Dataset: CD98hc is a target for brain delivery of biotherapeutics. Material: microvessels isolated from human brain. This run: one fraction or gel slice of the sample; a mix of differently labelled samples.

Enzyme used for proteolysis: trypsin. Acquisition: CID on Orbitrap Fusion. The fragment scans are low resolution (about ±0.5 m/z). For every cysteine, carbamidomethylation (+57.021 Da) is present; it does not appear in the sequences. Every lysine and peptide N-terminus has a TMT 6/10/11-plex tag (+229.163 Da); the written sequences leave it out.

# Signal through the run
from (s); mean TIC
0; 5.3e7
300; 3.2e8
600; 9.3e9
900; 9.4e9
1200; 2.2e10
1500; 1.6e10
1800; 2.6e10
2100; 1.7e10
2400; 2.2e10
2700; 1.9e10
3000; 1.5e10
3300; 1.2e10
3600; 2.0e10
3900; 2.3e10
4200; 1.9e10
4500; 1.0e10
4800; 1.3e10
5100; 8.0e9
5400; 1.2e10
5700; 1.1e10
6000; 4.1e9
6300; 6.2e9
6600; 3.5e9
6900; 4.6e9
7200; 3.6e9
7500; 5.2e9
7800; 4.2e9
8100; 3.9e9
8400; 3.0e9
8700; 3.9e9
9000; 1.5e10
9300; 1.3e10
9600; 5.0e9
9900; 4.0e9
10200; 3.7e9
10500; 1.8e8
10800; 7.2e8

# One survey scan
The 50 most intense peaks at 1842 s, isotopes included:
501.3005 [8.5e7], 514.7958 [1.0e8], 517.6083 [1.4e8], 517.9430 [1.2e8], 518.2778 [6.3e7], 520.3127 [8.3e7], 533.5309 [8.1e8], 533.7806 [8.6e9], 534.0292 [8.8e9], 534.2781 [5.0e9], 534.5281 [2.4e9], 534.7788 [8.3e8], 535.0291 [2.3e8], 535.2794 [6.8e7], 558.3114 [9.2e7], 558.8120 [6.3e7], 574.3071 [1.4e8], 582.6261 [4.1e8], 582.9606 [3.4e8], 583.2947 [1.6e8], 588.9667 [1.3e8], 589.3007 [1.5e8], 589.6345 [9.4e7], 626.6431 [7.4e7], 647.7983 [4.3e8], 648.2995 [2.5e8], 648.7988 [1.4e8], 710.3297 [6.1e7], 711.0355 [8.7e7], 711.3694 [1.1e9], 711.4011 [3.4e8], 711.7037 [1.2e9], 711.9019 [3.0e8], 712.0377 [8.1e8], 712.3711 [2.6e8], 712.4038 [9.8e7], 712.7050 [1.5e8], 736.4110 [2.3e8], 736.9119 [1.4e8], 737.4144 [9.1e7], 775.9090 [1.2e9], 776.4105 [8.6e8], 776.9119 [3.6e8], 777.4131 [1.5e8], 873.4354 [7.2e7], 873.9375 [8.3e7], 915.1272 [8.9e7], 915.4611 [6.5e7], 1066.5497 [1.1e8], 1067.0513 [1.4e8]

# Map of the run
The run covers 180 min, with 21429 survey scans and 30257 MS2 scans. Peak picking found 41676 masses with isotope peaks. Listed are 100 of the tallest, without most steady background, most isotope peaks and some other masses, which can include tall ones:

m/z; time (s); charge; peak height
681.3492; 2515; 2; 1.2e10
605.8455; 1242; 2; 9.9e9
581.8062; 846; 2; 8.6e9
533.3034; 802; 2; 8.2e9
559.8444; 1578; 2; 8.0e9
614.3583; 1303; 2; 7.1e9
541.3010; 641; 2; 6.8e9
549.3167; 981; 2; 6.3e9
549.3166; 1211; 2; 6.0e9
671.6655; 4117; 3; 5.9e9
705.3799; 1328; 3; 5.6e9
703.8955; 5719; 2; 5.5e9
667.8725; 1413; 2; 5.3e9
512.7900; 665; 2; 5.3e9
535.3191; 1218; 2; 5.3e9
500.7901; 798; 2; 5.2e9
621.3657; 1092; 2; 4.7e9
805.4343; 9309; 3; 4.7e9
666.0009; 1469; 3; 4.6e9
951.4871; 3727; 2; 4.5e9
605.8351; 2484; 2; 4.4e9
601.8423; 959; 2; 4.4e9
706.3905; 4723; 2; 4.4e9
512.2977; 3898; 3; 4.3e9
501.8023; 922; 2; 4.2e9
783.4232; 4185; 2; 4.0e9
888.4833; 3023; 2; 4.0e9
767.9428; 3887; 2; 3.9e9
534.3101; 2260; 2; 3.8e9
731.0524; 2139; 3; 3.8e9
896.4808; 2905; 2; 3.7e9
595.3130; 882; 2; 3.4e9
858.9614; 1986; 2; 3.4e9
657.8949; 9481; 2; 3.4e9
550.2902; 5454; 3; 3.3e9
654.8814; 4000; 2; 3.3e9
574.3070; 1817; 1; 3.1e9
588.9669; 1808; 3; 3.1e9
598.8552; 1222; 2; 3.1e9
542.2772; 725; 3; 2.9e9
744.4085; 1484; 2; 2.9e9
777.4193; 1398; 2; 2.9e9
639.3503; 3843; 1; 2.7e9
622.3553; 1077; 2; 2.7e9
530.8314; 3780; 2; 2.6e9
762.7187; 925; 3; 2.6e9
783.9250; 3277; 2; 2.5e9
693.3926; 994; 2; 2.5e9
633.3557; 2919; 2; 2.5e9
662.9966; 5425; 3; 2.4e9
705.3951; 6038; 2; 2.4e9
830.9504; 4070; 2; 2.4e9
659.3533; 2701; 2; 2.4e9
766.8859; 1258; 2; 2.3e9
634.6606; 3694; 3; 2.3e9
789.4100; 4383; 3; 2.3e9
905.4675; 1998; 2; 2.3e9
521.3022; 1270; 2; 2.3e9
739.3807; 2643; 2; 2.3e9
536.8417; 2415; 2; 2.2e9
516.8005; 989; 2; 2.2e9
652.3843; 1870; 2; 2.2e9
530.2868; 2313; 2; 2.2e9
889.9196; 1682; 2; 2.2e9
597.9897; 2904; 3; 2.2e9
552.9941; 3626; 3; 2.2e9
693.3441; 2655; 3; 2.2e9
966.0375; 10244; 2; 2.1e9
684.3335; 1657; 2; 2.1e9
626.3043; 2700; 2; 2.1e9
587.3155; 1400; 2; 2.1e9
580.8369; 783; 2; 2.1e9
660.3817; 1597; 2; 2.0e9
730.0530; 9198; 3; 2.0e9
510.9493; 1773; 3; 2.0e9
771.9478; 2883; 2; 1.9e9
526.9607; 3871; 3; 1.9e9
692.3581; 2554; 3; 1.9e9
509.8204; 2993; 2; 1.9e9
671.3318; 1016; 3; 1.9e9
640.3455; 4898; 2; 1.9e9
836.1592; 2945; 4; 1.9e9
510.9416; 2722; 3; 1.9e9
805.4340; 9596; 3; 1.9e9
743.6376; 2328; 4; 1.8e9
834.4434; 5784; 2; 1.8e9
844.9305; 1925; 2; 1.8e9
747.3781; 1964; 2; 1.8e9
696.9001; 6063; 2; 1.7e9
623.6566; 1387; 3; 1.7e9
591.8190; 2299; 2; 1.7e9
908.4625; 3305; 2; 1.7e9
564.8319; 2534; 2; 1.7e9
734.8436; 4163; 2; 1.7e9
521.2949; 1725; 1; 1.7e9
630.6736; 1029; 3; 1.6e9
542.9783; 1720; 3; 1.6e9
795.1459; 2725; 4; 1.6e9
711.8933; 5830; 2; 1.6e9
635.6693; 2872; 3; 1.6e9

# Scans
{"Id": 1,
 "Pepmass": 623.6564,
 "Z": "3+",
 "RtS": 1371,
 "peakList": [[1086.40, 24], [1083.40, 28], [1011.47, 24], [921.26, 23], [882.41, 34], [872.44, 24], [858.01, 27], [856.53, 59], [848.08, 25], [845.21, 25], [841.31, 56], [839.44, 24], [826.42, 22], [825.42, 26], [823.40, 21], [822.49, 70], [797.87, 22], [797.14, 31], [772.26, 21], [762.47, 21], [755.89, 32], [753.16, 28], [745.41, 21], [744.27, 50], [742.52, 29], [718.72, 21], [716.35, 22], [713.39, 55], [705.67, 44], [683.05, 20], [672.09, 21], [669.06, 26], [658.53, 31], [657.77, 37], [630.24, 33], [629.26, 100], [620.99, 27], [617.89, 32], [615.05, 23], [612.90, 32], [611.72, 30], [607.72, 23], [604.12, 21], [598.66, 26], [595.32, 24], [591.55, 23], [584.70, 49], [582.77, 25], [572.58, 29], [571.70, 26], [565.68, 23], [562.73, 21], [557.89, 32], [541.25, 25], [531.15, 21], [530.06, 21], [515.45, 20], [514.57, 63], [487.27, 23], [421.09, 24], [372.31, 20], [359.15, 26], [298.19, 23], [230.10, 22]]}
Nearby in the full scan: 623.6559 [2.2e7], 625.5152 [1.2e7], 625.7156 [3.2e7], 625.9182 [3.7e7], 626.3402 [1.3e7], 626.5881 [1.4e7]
Peak assignments:
mz,ion
629.26,y6
841.31,y8 +PD
421.09,y8++
755.89,y13++
359.15,b1 +E
487.27,b2 +Q
872.44,b5 +AWQ
620.99,b8++ +RPD
713.39,b10++ +GQ
797.14,b12++ +PA
848.08,b13++ +T
1011.47,b6-NH3
611.72,b8-H2O++
716.35,a4
744.27,y7 or b4
617.89,precursor-H2O+++
630.24,y6 M+1
Sequence: EQAWQRPDGQPATR (99%)
Protein: Basement membrane-specific heparan sulfate proteoglycan core protein (HSPG2, P98160)

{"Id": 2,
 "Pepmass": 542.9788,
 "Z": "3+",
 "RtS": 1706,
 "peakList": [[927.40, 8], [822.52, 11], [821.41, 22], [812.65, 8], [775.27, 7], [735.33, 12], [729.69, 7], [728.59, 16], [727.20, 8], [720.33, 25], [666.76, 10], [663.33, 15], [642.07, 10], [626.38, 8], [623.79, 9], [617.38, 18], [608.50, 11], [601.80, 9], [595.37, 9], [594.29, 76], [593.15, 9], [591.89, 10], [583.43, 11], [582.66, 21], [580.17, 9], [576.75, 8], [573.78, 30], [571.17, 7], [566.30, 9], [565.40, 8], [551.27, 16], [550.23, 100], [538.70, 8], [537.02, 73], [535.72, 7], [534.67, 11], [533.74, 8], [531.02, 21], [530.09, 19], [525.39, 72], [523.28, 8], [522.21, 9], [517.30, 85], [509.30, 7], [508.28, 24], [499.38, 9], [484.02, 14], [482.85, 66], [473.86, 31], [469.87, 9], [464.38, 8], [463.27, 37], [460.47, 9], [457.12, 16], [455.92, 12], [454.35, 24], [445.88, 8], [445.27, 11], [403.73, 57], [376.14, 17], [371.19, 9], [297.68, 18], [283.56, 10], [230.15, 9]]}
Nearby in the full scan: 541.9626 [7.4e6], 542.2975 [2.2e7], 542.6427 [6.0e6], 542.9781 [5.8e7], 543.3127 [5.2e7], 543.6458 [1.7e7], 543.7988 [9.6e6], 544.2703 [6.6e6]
Peak assignments:
mz,ion
376.14,y1 +K
463.27,y2 +S
550.23,y3 +S
663.33,y4 +I
720.33,y5 +G
821.41,y6 +T
517.30,y8++ +PD
457.12,b2 +QV
594.29,b3 +H
297.68,b3++
403.73,b5++ +PD
454.35,b6++ +T
482.85,b7++ +G
582.66,b9++ +IS
473.86,b7-H2O++
573.78,b9-H2O++
617.38,b10-H2O++
566.30,a3
445.27,b6-H2O++ or y2-H2O
537.02,precursor-H2O+++
464.38,y2 M+1
551.27,y3 M+1
595.37,b3 M+1
822.52,y6 M+1
Sequence: QVHPDTGISSK (99%)
Protein: Histone H2B type 3-B (H2BC26, Q8N257) (or a close relative)

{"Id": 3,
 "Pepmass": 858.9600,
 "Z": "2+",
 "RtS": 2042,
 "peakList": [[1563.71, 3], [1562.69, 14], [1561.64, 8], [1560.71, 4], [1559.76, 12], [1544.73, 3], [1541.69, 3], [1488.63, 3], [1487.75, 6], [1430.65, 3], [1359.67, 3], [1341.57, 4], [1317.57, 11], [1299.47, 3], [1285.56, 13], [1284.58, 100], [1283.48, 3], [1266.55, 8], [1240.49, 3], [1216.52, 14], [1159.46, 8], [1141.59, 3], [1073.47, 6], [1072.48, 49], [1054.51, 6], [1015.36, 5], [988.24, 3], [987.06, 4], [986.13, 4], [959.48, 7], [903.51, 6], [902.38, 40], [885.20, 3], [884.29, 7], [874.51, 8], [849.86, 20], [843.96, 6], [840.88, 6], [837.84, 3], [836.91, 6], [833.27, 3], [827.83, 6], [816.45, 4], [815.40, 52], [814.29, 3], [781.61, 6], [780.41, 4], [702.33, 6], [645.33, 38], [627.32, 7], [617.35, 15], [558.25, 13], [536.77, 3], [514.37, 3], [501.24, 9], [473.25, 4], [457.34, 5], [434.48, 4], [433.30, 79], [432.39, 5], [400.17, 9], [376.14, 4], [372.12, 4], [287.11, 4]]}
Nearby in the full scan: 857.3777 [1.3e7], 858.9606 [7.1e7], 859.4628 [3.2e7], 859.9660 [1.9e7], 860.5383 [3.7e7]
Peak assignments:
mz,ion
376.14,y1 +K
645.33,y4 +PTA
702.33,y5 +G
473.25,y7++ +EN
1015.36,b7
1072.48,b8 +G
1341.57,b11 +PTA
884.29,b6-NH3
1054.51,b8-H2O
432.39,a2
1141.59,a9
400.17,y6-H2O++ or y6-NH3++
849.86,precursor-H2O++
885.20,b6-NH3 M+1
Sequence: ETPSQENGPTAK (98%)
Protein: Protein phosphatase 1G (PPM1G, O15355)

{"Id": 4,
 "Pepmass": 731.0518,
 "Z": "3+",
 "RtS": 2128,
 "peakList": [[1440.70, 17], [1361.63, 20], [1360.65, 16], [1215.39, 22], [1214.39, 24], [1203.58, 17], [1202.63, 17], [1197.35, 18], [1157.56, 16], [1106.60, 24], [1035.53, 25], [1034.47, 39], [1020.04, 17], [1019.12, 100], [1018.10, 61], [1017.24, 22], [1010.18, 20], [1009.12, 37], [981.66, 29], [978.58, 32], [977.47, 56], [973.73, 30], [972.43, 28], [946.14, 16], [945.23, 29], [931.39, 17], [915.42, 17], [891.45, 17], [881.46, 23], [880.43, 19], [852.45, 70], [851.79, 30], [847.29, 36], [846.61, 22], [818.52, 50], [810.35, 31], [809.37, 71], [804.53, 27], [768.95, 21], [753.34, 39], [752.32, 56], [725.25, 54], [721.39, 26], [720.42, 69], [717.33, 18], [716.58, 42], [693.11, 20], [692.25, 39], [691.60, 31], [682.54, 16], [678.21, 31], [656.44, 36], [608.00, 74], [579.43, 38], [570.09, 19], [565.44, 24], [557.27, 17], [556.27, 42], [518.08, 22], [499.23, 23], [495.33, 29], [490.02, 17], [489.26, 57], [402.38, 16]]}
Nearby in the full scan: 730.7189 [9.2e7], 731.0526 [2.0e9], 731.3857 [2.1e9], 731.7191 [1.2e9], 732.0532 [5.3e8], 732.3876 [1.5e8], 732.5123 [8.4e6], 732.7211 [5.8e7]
Peak assignments:
mz,ion
499.23,y5
556.27,y6 +G
752.32,y8 +PV
809.37,y9 +G
880.43,y10 +A
977.47,y11 +P
1034.47,y12 +G
518.08,y12++
1202.63,y14 +PA
1360.65,y16 +TG
852.45,y19++ +RGE
495.33,b8++
1157.56,b10 +PA
579.43,b10++
1214.39,b11 +G
608.00,b11++
656.44,b12++ +P
692.25,b13++ +A
720.42,b14++ +G
768.95,b15++ +P
818.52,b16++ +V
847.29,b17++ +G
945.23,b19++ +PV
973.73,b20++ +G
1009.12,b21++ +A
915.42,b7-NH3
972.43,b8-NH3
489.26,y11++ or b3
725.25,precursor-H2O+++
557.27,y6 M+1
810.35,y9 M+1
978.58,y11 M+1
1035.53,y12 M+1
1215.39,b11 M+1
Sequence: SGDRGETGPAGPAGPVGPVGAR (99%)
Protein: Collagen alpha-1(I) chain (COL1A1, P02452)

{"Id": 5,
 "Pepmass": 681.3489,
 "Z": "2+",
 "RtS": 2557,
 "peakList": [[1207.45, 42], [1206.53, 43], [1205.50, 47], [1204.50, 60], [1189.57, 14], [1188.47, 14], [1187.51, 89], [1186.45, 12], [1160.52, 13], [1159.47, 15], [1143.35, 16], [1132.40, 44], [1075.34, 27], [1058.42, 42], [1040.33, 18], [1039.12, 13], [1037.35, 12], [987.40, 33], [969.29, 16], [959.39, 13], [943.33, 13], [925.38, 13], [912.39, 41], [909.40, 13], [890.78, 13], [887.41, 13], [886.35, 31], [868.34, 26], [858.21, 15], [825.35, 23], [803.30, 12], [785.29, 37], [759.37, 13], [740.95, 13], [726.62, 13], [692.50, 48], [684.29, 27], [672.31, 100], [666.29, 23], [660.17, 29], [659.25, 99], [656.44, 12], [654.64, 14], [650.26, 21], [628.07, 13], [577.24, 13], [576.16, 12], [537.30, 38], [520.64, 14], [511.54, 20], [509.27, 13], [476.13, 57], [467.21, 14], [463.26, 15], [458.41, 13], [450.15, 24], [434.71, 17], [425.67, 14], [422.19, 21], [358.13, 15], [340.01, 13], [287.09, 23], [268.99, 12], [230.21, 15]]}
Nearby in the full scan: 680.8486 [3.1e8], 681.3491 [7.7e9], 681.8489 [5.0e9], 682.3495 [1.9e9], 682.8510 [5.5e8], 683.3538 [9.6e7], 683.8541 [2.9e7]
Peak assignments:
mz,ion
476.13,y4
577.24,y5 +T
825.35,y7 +FT
912.39,y8 +S
1075.34,y9 +Y
287.09,b1 +G
450.15,b2 +Y
537.30,b3 +S
684.29,b4 +F
785.29,b5 +T
886.35,b6 +T
987.40,b7 +T
1058.42,b8 +A
1187.51,b9 +E
358.13,y3-NH3
666.29,b4-H2O
868.34,b6-H2O
422.19,a2
509.27,a3
959.39,a7
1159.47,a9
672.31,precursor-H2O++
887.41,b6 M+1
1188.47,b9 M+1
Sequence: GYSFTTTAER (99%)
Protein: Actin, cytoplasmic 2 (ACTG1, P63261) (or a close relative)

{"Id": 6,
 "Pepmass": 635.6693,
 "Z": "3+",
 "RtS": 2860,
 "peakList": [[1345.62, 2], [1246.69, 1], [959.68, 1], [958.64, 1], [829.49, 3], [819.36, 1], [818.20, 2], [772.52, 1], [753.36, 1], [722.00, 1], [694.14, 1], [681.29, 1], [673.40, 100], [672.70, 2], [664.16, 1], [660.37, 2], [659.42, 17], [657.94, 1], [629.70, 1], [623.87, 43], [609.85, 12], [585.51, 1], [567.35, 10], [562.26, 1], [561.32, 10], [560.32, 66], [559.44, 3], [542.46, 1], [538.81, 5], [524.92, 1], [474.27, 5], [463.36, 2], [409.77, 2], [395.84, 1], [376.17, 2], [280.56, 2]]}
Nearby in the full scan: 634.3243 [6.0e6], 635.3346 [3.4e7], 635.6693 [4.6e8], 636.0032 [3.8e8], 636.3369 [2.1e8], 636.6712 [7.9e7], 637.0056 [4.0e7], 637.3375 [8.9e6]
Peak assignments:
mz,ion
560.32,y3 +PSK
659.42,y4 +V
829.49,y6 +GL
474.27,b5++
538.81,b6++ +E
567.35,b7++ +G
623.87,b8++ +L
1345.62,b9 +V
673.40,b9++
561.32,y3 M+1
660.37,y4 M+1
Sequence: YQCHEEGLVPSK (99%)
Protein: Laminin subunit beta-2 (LAMB2, P55268)

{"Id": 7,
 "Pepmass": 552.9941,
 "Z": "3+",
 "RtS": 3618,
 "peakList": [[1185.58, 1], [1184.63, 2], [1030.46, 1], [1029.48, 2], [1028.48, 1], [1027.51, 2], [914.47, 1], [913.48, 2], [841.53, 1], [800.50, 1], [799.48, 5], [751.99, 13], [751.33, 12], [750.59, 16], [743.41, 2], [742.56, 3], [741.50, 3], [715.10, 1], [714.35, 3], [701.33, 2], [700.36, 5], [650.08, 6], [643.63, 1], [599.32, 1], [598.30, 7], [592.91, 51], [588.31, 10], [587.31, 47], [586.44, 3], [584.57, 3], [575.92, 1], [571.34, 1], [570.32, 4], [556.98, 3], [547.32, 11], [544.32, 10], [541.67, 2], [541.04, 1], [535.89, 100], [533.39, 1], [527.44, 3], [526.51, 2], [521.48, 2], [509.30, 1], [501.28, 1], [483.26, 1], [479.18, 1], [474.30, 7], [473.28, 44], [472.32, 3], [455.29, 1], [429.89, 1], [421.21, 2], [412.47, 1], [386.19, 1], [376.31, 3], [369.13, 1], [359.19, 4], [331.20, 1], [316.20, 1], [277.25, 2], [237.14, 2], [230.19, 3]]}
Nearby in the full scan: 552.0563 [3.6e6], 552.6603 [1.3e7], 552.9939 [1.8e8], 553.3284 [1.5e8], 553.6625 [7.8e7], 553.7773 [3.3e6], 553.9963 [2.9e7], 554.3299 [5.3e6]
Peak assignments:
mz,ion
376.31,y1 +K
473.28,y2 +P
588.31,y3 +D
535.89,y7++
650.08,y9++ +ID
472.32,b2 +EI
587.31,b3 +D
700.36,b4 +L
799.48,b5 +V
913.48,b6 +N
1184.63,b8 +RD
592.91,b8++
547.32,precursor-H2O+++
474.30,y2 M+1
701.33,b4 M+1
800.50,b5 M+1
914.47,b6 M+1
Sequence: EIDLVNRDPK (99%)
Protein: Caveolin-1 (CAV1, Q03135) (or a close relative)

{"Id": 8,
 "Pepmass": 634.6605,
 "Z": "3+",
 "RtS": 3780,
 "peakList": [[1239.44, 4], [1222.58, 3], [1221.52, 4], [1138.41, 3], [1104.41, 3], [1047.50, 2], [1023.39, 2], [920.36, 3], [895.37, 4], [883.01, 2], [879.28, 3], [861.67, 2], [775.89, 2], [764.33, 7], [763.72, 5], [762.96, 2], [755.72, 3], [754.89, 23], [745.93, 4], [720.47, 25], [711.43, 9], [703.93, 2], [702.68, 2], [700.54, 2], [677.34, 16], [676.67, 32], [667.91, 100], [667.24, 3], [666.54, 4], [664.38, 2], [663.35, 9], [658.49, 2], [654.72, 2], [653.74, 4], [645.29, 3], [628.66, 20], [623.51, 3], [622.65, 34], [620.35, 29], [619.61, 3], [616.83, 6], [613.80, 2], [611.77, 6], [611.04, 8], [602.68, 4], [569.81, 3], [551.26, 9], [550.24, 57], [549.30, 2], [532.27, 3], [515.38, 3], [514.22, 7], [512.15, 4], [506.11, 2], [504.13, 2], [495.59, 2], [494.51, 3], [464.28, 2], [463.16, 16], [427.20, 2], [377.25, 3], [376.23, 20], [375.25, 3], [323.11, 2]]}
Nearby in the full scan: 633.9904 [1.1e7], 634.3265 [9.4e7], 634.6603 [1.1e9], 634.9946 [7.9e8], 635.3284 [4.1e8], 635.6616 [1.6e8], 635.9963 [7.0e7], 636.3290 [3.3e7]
Peak assignments:
mz,ion
376.23,y1 +K
463.16,y2 +S
550.24,y3 +S
663.35,y4 +I
764.33,y5 +T
895.37,b5
1023.39,b6 +Q
512.15,b6++
1138.41,b7 +D
569.81,b7++
1239.44,b8 +T
620.35,b8++
676.67,b9++ +I
720.47,b10++ +S
763.72,b11++ +S
532.27,y3-H2O
645.29,y4-H2O
611.04,b8-H2O++
667.91,b9-H2O++
711.43,b10-H2O++
754.89,b11-H2O++
628.66,precursor-H2O+++
377.25,y1 M+1
464.28,y2 M+1
551.26,y3 M+1
664.38,y4 M+1
Sequence: YICDNQDTISSK (99%)
Protein: Albumin (ALB, P02769, Bos taurus), a common contaminant

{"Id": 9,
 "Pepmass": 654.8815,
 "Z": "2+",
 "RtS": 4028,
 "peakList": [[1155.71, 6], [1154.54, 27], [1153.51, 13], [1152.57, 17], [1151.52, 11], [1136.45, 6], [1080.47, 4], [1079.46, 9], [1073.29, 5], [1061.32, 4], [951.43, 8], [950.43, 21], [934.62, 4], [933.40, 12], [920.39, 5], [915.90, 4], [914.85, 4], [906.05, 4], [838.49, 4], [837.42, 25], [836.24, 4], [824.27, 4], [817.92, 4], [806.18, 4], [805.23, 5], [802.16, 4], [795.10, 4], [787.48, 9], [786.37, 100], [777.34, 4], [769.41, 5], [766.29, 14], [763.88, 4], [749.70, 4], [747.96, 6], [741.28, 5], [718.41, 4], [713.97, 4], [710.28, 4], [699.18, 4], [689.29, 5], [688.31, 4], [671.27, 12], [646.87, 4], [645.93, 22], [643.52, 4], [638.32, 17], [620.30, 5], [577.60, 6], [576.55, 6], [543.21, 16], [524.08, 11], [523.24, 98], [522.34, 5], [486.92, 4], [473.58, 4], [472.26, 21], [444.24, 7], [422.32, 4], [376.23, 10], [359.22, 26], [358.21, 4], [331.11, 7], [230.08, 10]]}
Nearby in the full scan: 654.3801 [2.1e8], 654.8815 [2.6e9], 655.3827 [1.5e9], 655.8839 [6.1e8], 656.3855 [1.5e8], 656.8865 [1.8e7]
Peak assignments:
mz,ion
376.23,y1 +K
523.24,y2 +F
638.32,y3 +D
766.29,y4 +Q
837.42,y5 +A
950.43,y6 +I
472.26,b2 +EI
543.21,b3 +A
671.27,b4 +Q
786.37,b5 +D
933.40,b6 +F
358.21,y1-H2O
620.30,y3-H2O
769.41,b5-NH3
331.11,a1
444.24,a2
359.22,b1 or y1-NH3
645.93,precursor-H2O++
524.08,y2 M+1
787.48,b5 M+1
838.49,y5 M+1
951.43,y6 M+1
Sequence: EIAQDFK (99%)
Protein: Histone H3.3 (H3-3A, P84243) (or a close relative)

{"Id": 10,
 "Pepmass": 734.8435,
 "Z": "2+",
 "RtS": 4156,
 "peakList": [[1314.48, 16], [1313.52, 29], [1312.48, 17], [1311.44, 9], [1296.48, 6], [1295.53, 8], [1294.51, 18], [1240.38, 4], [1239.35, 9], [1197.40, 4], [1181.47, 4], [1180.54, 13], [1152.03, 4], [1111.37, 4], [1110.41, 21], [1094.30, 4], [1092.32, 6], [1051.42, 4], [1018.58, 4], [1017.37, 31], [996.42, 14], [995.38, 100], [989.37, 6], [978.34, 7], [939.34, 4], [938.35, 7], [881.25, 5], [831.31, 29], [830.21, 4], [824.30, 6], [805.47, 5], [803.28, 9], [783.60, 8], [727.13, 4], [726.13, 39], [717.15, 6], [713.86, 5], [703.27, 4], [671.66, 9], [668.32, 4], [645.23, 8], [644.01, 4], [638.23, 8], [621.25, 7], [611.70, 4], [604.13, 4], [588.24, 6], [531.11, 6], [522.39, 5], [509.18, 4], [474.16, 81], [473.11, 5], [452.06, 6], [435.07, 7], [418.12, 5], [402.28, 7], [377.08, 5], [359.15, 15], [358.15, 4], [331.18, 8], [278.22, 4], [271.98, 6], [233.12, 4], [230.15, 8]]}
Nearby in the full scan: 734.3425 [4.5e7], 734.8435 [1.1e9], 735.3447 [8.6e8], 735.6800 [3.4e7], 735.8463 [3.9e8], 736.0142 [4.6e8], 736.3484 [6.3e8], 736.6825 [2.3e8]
Peak assignments:
mz,ion
452.06,y3 +YNR
638.23,y4 +W
824.30,y5 +W
881.25,y6 +G
938.35,y7 +G
995.38,y8 +G
1110.41,y9 +D
359.15,b1 +E
474.16,b2 +D
531.11,b3 +G
588.24,b4 +G
645.23,b5 +G
831.31,b6 +W
1017.37,b7 +W
1180.54,b8 +Y
1294.51,b9 +N
271.98,y2-NH3
435.07,y3-NH3
621.25,y4-NH3
978.34,y8-NH3
1092.32,y9-H2O
331.18,a1
803.28,a6
989.37,a7
726.13,precursor-H2O++
939.34,y7 M+1
996.42,y8 M+1
1111.37,y9 M+1
1181.47,b8 M+1
1295.53,b9 M+1
Sequence: EDGGGWWYNR (99%)
Protein: Fibrinogen beta chain (FGB, P02675)

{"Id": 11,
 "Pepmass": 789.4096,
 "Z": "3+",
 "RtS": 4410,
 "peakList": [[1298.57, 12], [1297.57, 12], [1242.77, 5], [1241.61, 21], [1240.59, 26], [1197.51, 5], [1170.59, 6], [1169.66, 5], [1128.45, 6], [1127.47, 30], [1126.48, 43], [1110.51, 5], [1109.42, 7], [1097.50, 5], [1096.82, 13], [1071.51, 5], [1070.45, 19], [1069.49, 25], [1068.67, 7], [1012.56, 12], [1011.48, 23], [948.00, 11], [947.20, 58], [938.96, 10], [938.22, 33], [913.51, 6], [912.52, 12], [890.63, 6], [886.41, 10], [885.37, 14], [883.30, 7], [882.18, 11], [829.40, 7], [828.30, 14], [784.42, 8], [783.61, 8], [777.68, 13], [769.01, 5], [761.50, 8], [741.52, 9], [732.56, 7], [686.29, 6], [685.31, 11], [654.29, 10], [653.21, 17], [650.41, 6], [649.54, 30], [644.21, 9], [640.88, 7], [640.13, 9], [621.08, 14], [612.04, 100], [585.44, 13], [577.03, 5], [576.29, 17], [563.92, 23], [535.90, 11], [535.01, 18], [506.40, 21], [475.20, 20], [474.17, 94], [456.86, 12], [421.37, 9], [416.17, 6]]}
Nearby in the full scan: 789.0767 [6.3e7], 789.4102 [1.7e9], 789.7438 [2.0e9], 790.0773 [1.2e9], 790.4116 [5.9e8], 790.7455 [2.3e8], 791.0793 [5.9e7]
Peak assignments:
mz,ion
474.17,y4
644.21,y6 +GL
828.30,y8 +PS
885.37,y9 +G
1069.49,y11 +PS
1126.48,y12 +G
563.92,y12++
1197.51,y13 +A
416.17,b2 +GE
685.31,b5 +P(+15.99)GV
912.52,b8 +VGA
456.86,b8++
1011.48,b9 +V
506.40,b9++
1068.67,b10 +G
1169.66,b11 +T
585.44,b11++
1240.59,b12 +A
621.08,b12++
1297.57,b13 +G
741.52,b15++ +PS
890.63,b19++
947.20,b20++ +L
1096.82,b23++ +P(+15.99)GE
1109.42,y12-NH3
612.04,b12-H2O++
732.56,b15-H2O++
938.22,b20-H2O++
649.54,b13++ or y14++
475.20,y4 M+1
686.29,b5 M+1
829.40,y8 M+1
886.41,y9 M+1
913.51,b8 M+1
1012.56,b9 M+1
1070.45,y11 M+1
1110.51,y12-NH3 M+1
1127.47,y12 M+1
1241.61,b12 M+1
Sequence: GEP(+15.99)GVVGAVGTAGPSGPSGLP(+15.99)GER (70%)
Protein: Collagen alpha-2(I) chain (COL1A2, P08123), if the peptide is right

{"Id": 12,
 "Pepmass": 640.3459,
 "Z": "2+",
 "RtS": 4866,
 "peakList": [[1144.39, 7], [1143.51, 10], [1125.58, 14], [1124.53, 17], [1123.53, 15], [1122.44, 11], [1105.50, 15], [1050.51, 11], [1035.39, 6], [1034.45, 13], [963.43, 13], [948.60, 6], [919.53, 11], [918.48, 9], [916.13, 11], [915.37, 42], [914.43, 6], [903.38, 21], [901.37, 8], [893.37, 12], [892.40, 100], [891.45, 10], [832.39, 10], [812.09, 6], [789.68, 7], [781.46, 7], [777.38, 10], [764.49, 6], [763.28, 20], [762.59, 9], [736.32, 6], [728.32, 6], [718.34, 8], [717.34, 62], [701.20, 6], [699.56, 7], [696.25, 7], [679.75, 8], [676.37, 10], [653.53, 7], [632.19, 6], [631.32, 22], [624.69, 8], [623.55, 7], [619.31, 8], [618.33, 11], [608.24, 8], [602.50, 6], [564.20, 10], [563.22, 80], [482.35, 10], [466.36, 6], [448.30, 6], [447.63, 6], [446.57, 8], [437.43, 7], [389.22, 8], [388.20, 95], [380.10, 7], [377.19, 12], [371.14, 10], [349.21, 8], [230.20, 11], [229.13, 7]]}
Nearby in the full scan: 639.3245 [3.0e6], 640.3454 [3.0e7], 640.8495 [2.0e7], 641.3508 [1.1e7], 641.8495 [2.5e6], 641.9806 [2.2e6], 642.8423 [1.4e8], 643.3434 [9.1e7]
Peak assignments:
mz,ion
388.20,y4
717.34,y7 +LTD
832.39,y8 +D
903.38,y9 +A
377.19,b1 +F
448.30,b2 +A
563.22,b3 +D
676.37,b4 +L
777.38,b5 +T
892.40,b6 +D
963.43,b7 +A
1034.45,b8 +A
1105.50,b9 +A
229.13,y2-NH3
371.14,y4-NH3
349.21,a1
631.32,precursor-H2O++
389.22,y4 M+1
564.20,b3 M+1
718.34,y7 M+1
893.37,b6 M+1
1035.39,b8 M+1
Sequence: FADLTDAAAR (99%)
Protein: Glial fibrillary acidic protein (GFAP, P14136)

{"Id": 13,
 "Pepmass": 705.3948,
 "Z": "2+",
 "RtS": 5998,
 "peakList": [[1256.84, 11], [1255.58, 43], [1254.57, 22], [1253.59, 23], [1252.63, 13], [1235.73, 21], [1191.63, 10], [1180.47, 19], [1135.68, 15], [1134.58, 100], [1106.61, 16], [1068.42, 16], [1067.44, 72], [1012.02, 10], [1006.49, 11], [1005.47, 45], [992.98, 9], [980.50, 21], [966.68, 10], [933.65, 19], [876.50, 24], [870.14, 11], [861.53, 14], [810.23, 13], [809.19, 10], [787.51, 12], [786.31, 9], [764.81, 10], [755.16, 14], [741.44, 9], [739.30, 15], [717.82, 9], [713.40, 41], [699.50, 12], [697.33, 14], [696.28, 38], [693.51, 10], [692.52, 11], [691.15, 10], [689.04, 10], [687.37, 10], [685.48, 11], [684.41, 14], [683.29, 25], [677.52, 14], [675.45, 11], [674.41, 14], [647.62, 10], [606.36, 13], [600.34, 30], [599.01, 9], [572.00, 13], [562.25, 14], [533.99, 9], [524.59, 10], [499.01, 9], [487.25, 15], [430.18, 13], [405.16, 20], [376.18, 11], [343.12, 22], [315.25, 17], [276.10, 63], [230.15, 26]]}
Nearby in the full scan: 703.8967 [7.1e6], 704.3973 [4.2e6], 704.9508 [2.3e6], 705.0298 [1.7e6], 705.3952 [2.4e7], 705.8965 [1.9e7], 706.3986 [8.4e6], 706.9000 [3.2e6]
Peak assignments:
mz,ion
276.10,y2 +TR
405.16,y3 +E
810.23,y6 +IYE
980.50,y8 +GL
1067.44,y9 +S
343.12,b1 +I
430.18,b2 +S
487.25,b3 +G
600.34,b4 +L
713.40,b5 +I
876.50,b6 +Y
1005.47,b7 +E
1134.58,b8 +E
1235.73,b9 +T
315.25,a1
1106.61,a8
696.28,precursor-H2O++
1006.49,b7 M+1
1068.42,y9 M+1
1135.68,b8 M+1
Sequence: ISGLIYEETR (99%)
Protein: Histone H4 (H4C1, P62805)

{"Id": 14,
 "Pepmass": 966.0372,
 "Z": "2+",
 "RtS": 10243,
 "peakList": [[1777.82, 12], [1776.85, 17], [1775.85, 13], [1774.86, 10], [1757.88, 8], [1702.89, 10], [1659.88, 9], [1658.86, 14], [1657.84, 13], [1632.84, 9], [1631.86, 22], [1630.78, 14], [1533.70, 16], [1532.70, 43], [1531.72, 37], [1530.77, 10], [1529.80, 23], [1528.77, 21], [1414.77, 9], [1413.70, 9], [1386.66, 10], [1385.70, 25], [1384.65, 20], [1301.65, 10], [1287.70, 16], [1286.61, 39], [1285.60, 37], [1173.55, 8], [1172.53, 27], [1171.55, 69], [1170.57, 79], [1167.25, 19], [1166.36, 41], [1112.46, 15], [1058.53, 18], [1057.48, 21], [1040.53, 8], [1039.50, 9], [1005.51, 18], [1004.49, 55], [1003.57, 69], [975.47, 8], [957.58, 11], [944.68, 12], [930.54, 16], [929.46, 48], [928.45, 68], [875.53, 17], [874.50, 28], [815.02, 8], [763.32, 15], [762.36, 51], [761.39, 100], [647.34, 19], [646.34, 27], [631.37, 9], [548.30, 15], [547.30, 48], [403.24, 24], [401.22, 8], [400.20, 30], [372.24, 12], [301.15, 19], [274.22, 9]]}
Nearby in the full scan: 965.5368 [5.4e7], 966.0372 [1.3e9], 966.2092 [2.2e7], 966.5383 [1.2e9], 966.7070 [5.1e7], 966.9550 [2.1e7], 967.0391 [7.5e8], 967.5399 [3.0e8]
Peak assignments:
mz,ion
274.22,y2 +VR
403.24,y3 +E
631.37,y5 +ID
928.45,y8 +PTV
1057.48,y9 +E
1170.57,y10 +L
1285.60,y11 +D
1384.65,y12 +V
1531.72,y13 +F
1630.78,y14 +V
301.15,b1 +A
400.20,b2 +V
547.30,b3 +F
646.34,b4 +V
761.39,b5 +D
874.50,b6 +L
1003.57,b7 +E
1413.70,b11
1528.77,b12 +D
1657.84,b13 +E
1039.50,y9-H2O
372.24,a2
975.47,a7
401.22,b2 M+1
548.30,b3 M+1
762.36,b5 M+1
875.53,b6 M+1
929.46,y8 M+1
1004.49,b7 M+1
1058.53,y9 M+1
1171.55,y10 M+1
1414.77,b11 M+1
1529.80,b12 M+1
1532.70,y13 M+1
1658.86,b13 M+1
Sequence: AVFVDLEPTVIDEVR (99%)
Protein: Tubulin alpha-1A chain (TUBA1A, Q71U36) (or a close relative)

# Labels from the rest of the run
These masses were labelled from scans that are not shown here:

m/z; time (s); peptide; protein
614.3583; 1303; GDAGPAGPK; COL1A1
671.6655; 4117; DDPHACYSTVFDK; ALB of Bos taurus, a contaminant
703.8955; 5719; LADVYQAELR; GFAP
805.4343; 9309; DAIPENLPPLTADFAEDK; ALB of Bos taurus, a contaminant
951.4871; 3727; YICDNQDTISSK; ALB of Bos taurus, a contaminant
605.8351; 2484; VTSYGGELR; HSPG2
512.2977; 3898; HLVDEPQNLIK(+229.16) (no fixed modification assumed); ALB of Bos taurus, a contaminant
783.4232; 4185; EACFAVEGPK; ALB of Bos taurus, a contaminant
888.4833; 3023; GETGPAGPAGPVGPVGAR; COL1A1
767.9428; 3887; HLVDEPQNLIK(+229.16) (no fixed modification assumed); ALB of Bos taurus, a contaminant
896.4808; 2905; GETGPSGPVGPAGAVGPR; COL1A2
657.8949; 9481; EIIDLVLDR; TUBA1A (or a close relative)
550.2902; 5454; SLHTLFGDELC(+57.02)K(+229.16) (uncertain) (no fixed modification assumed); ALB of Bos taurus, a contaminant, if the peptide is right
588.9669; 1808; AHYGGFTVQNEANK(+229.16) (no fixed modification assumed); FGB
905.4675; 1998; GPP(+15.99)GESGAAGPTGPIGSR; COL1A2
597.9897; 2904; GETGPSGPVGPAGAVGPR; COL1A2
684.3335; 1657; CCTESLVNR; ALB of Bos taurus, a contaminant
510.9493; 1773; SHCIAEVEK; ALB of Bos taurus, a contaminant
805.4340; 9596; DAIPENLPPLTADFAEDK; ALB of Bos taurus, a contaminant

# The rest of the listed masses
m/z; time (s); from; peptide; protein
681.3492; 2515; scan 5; GYSFTTTAER; ACTG1 (or a close relative)
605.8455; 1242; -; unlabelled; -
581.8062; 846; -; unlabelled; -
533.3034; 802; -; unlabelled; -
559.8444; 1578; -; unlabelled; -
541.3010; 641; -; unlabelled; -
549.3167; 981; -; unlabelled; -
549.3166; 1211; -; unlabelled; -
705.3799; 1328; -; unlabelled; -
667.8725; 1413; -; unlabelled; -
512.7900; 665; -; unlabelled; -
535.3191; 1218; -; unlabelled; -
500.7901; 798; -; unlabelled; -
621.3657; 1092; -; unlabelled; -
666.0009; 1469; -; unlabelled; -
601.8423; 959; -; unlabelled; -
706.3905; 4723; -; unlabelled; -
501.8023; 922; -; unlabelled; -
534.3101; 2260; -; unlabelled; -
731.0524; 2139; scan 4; SGDRGETGPAGPAGPVGPVGAR; COL1A1
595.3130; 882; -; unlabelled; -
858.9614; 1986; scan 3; ETPSQENGPTAK; PPM1G
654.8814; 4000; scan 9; EIAQDFK; H3-3A (or a close relative)
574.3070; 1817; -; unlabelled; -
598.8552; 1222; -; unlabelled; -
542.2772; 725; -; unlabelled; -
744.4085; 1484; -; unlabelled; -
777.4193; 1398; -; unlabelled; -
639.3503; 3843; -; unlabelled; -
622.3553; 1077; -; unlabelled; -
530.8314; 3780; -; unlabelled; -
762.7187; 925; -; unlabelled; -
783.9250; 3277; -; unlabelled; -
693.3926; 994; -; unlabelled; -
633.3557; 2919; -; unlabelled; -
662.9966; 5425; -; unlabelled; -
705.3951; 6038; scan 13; ISGLIYEETR; H4C1
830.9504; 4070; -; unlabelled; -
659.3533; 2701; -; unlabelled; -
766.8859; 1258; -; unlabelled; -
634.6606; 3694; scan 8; YICDNQDTISSK; ALB of Bos taurus, a contaminant
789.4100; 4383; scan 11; GEP(+15.99)GVVGAVGTAGPSGPSGLP(+15.99)GER (uncertain); COL1A2, if the peptide is right
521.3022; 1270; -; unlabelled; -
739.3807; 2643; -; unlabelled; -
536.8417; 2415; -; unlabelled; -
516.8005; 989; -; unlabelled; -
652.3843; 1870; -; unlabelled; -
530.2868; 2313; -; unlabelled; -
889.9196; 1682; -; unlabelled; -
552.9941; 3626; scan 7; EIDLVNRDPK; CAV1 (or a close relative)
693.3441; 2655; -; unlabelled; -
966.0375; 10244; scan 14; AVFVDLEPTVIDEVR; TUBA1A (or a close relative)
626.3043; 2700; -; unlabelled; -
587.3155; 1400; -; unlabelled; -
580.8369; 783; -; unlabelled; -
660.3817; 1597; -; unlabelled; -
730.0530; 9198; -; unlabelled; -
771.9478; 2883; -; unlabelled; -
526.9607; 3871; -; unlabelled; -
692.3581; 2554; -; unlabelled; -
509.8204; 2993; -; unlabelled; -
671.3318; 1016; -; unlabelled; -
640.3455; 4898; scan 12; FADLTDAAAR; GFAP
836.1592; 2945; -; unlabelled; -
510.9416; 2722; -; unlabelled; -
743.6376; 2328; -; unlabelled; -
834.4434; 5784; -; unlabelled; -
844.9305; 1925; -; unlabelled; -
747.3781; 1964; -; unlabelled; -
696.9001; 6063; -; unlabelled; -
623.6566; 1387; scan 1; EQAWQRPDGQPATR; HSPG2
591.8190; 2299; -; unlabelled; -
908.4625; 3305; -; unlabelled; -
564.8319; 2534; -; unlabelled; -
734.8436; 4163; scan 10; EDGGGWWYNR; FGB
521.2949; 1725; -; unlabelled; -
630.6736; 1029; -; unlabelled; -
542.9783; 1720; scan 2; QVHPDTGISSK; H2BC26 (or a close relative)
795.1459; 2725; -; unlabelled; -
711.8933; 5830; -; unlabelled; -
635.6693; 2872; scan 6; YQCHEEGLVPSK; LAMB2

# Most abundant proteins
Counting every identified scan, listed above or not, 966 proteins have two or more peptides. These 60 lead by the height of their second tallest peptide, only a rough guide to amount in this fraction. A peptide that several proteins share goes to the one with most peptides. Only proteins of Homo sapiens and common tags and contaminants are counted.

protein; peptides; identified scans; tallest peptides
Albumin (ALB, P02769, Bos taurus), a common contaminant; 50; 204; 8.7e9 5.9e9 4.9e9
Collagen alpha-1(I) chain (COL1A1, P02452); 26; 66; 7.1e9 4.0e9 3.8e9
Collagen alpha-2(I) chain (COL1A2, P08123); 17; 46; 3.7e9 2.3e9 2.3e9
Tubulin alpha-1A chain (TUBA1A, Q71U36) (or a close relative); 13; 88; 3.4e9 2.1e9 2.2e8
Glial fibrillary acidic protein (GFAP, P14136); 18; 31; 5.5e9 1.9e9 7.8e8
Basement membrane-specific heparan sulfate proteoglycan core protein (HSPG2, P98160); 60; 115; 4.4e9 1.8e9 1.7e9
Fibrinogen beta chain (FGB, P02675); 20; 35; 3.1e9 1.7e9 5.7e8
Actin, cytoplasmic 2 (ACTG1, P63261); 21; 79; 1.2e10 1.2e9 1.2e9
Collagen alpha-2(IV) chain (COL4A2, P08572); 19; 47; 1.4e9 1.0e9 9.1e8
Heterogeneous nuclear ribonucleoproteins A2/B1 (HNRNPA2B1, P22626); 13; 20; 1.6e9 9.5e8 7.8e8
Nidogen-2 (NID2, Q14112); 23; 42; 9.0e8 8.5e8 6.4e8
Myosin-9 (MYH9, P35579); 50; 106; 1.5e9 7.7e8 7.5e8
Tubulin beta-4A chain (TUBB4A, P04350); 16; 62; 7.8e8 7.4e8 6.9e8
Collagen alpha-1(III) chain (COL3A1, P02461); 14; 26; 1.1e9 6.7e8 4.7e8
Fibrinogen gamma chain (FGG, P02679); 17; 38; 6.7e8 5.8e8 4.0e8
Laminin subunit gamma-1 (LAMC1, P11047); 40; 84; 7.8e8 5.5e8 5.2e8
Myelin basic protein (MBP, P02686); 6; 9; 3.6e9 5.5e8 3.9e8
Vimentin (VIM, P08670); 11; 15; 7.7e8 5.4e8 1.4e8
Laminin subunit beta-2 (LAMB2, P55268); 39; 57; 1.6e9 4.8e8 4.3e8
Fibrinogen alpha chain (FGA, P02671); 15; 35; 9.0e8 4.8e8 1.8e8
Fibronectin (FN1, P02751); 22; 31; 5.4e8 4.8e8 3.6e8
Collagen alpha-3(VI) chain (COL6A3, P12111); 35; 71; 4.7e8 4.6e8 4.1e8
Nidogen-1 (NID1, P14543); 19; 36; 1.3e9 4.6e8 4.4e8
Albumin (ALB, P02768); 9; 17; 5.0e8 4.6e8 2.5e8
2',3'-cyclic-nucleotide 3'-phosphodiesterase (CNP, P09543); 8; 13; 6.1e8 4.4e8 2.8e8
Annexin A2 (ANXA2, P07355); 10; 18; 6.3e8 4.3e8 2.9e8
Fibrillin-1 (FBN1, P35555); 34; 53; 1.2e9 4.1e8 3.1e8
Histone H4 (H4C1, P62805); 3; 3; 2.4e9 4.1e8 8.3e6
ATP synthase F(1) complex subunit beta, mitochondrial (ATP5F1B, P06576); 8; 17; 4.9e8 3.9e8 3.8e8
Keratin, type I cytoskeletal 10 (KRT10, P13645), a common contaminant; 10; 18; 6.3e8 3.8e8 3.2e8
Collagen alpha-1(IV) chain (COL4A1, P02462); 7; 13; 3.0e9 3.8e8 3.5e8
Neurofilament medium polypeptide (NEFM, P07197); 13; 21; 4.5e8 3.6e8 2.5e8
Dihydropyrimidinase-related protein 2 (DPYSL2, Q16555); 8; 14; 5.2e8 3.6e8 2.6e8
Collagen alpha-2(VI) chain (COL6A2, P12110); 9; 18; 8.4e8 3.4e8 3.1e8
Lamin-B2 (LMNB2, Q03252); 11; 19; 4.0e8 3.3e8 1.8e8
Calnexin (CANX, P27824); 9; 14; 3.6e8 3.3e8 1.4e8
Histone H2B type 3-B (H2BC26, Q8N257) (or a close relative); 3; 4; 1.6e9 3.3e8 3.1e8
Heterogeneous nuclear ribonucleoprotein A1 (HNRNPA1, P09651) (or a close relative); 5; 8; 5.3e8 3.2e8 6.7e7
Prelamin-A/C (LMNA, P02545); 21; 41; 3.3e8 3.1e8 2.5e8
Heat shock protein HSP 90-alpha (HSP90AA1, P07900); 10; 21; 4.9e8 3.1e8 1.2e8
Neurofilament heavy polypeptide (NEFH, P12036); 8; 14; 3.2e8 3.1e8 2.7e8
Spectrin alpha chain, non-erythrocytic 1 (SPTAN1, Q13813); 52; 75; 3.5e8 3.0e8 2.4e8
Laminin subunit alpha-2 (LAMA2, P24043); 42; 62; 4.1e8 3.0e8 2.9e8
Tubulin beta-4B chain (TUBB4B, P68371); 4; 23; 4.8e8 2.9e8 2.3e8
Protease 1 (P15636, Achromobacter lyticus), a common contaminant; 5; 14; 1.1e9 2.8e8 2.0e8
ATP synthase F(1) complex subunit alpha, mitochondrial (ATP5F1A, P25705); 9; 14; 8.4e8 2.7e8 1.4e8
Tubulin beta chain (TUBB, P07437); 3; 13; 4.8e8 2.7e8 1.4e7
Caveolin-1 (CAV1, Q03135); 4; 6; 2.2e9 2.7e8 2.4e8
NADH-cytochrome b5 reductase 3 (CYB5R3, P00387); 7; 14; 6.0e8 2.4e8 4.1e7
Agrin (AGRN, O00468); 26; 40; 7.9e8 2.3e8 2.3e8
Neurofilament light polypeptide (NEFL, P07196); 13; 23; 2.9e8 2.3e8 2.2e8
Heterogeneous nuclear ribonucleoprotein R (HNRNPR, O43390); 11; 20; 3.8e8 2.3e8 1.8e8
Protein-glutamine gamma-glutamyltransferase 2 (TGM2, P21980); 10; 16; 3.8e8 2.3e8 7.0e7
Amino acid transporter heavy chain SLC3A2 (SLC3A2, P08195); 6; 12; 2.4e8 2.3e8 9.4e7
Collagen alpha-1(VI) chain (COL6A1, P12109); 19; 31; 8.0e8 2.2e8 1.8e8
Fructose-bisphosphate aldolase C (ALDOC, P09972); 13; 24; 2.4e8 2.1e8 1.1e8
Glycogen phosphorylase, brain form (PYGB, P11216); 7; 10; 2.4e8 2.1e8 6.4e7
Myosin-11 (MYH11, P35749); 23; 42; 2.9e8 2.0e8 1.8e8
Endoplasmic reticulum chaperone BiP (HSPA5, P11021); 11; 13; 3.6e8 2.0e8 1.3e8
Matrin-3 (MATR3, P43243); 4; 6; 2.0e8 2.0e8 2.0e7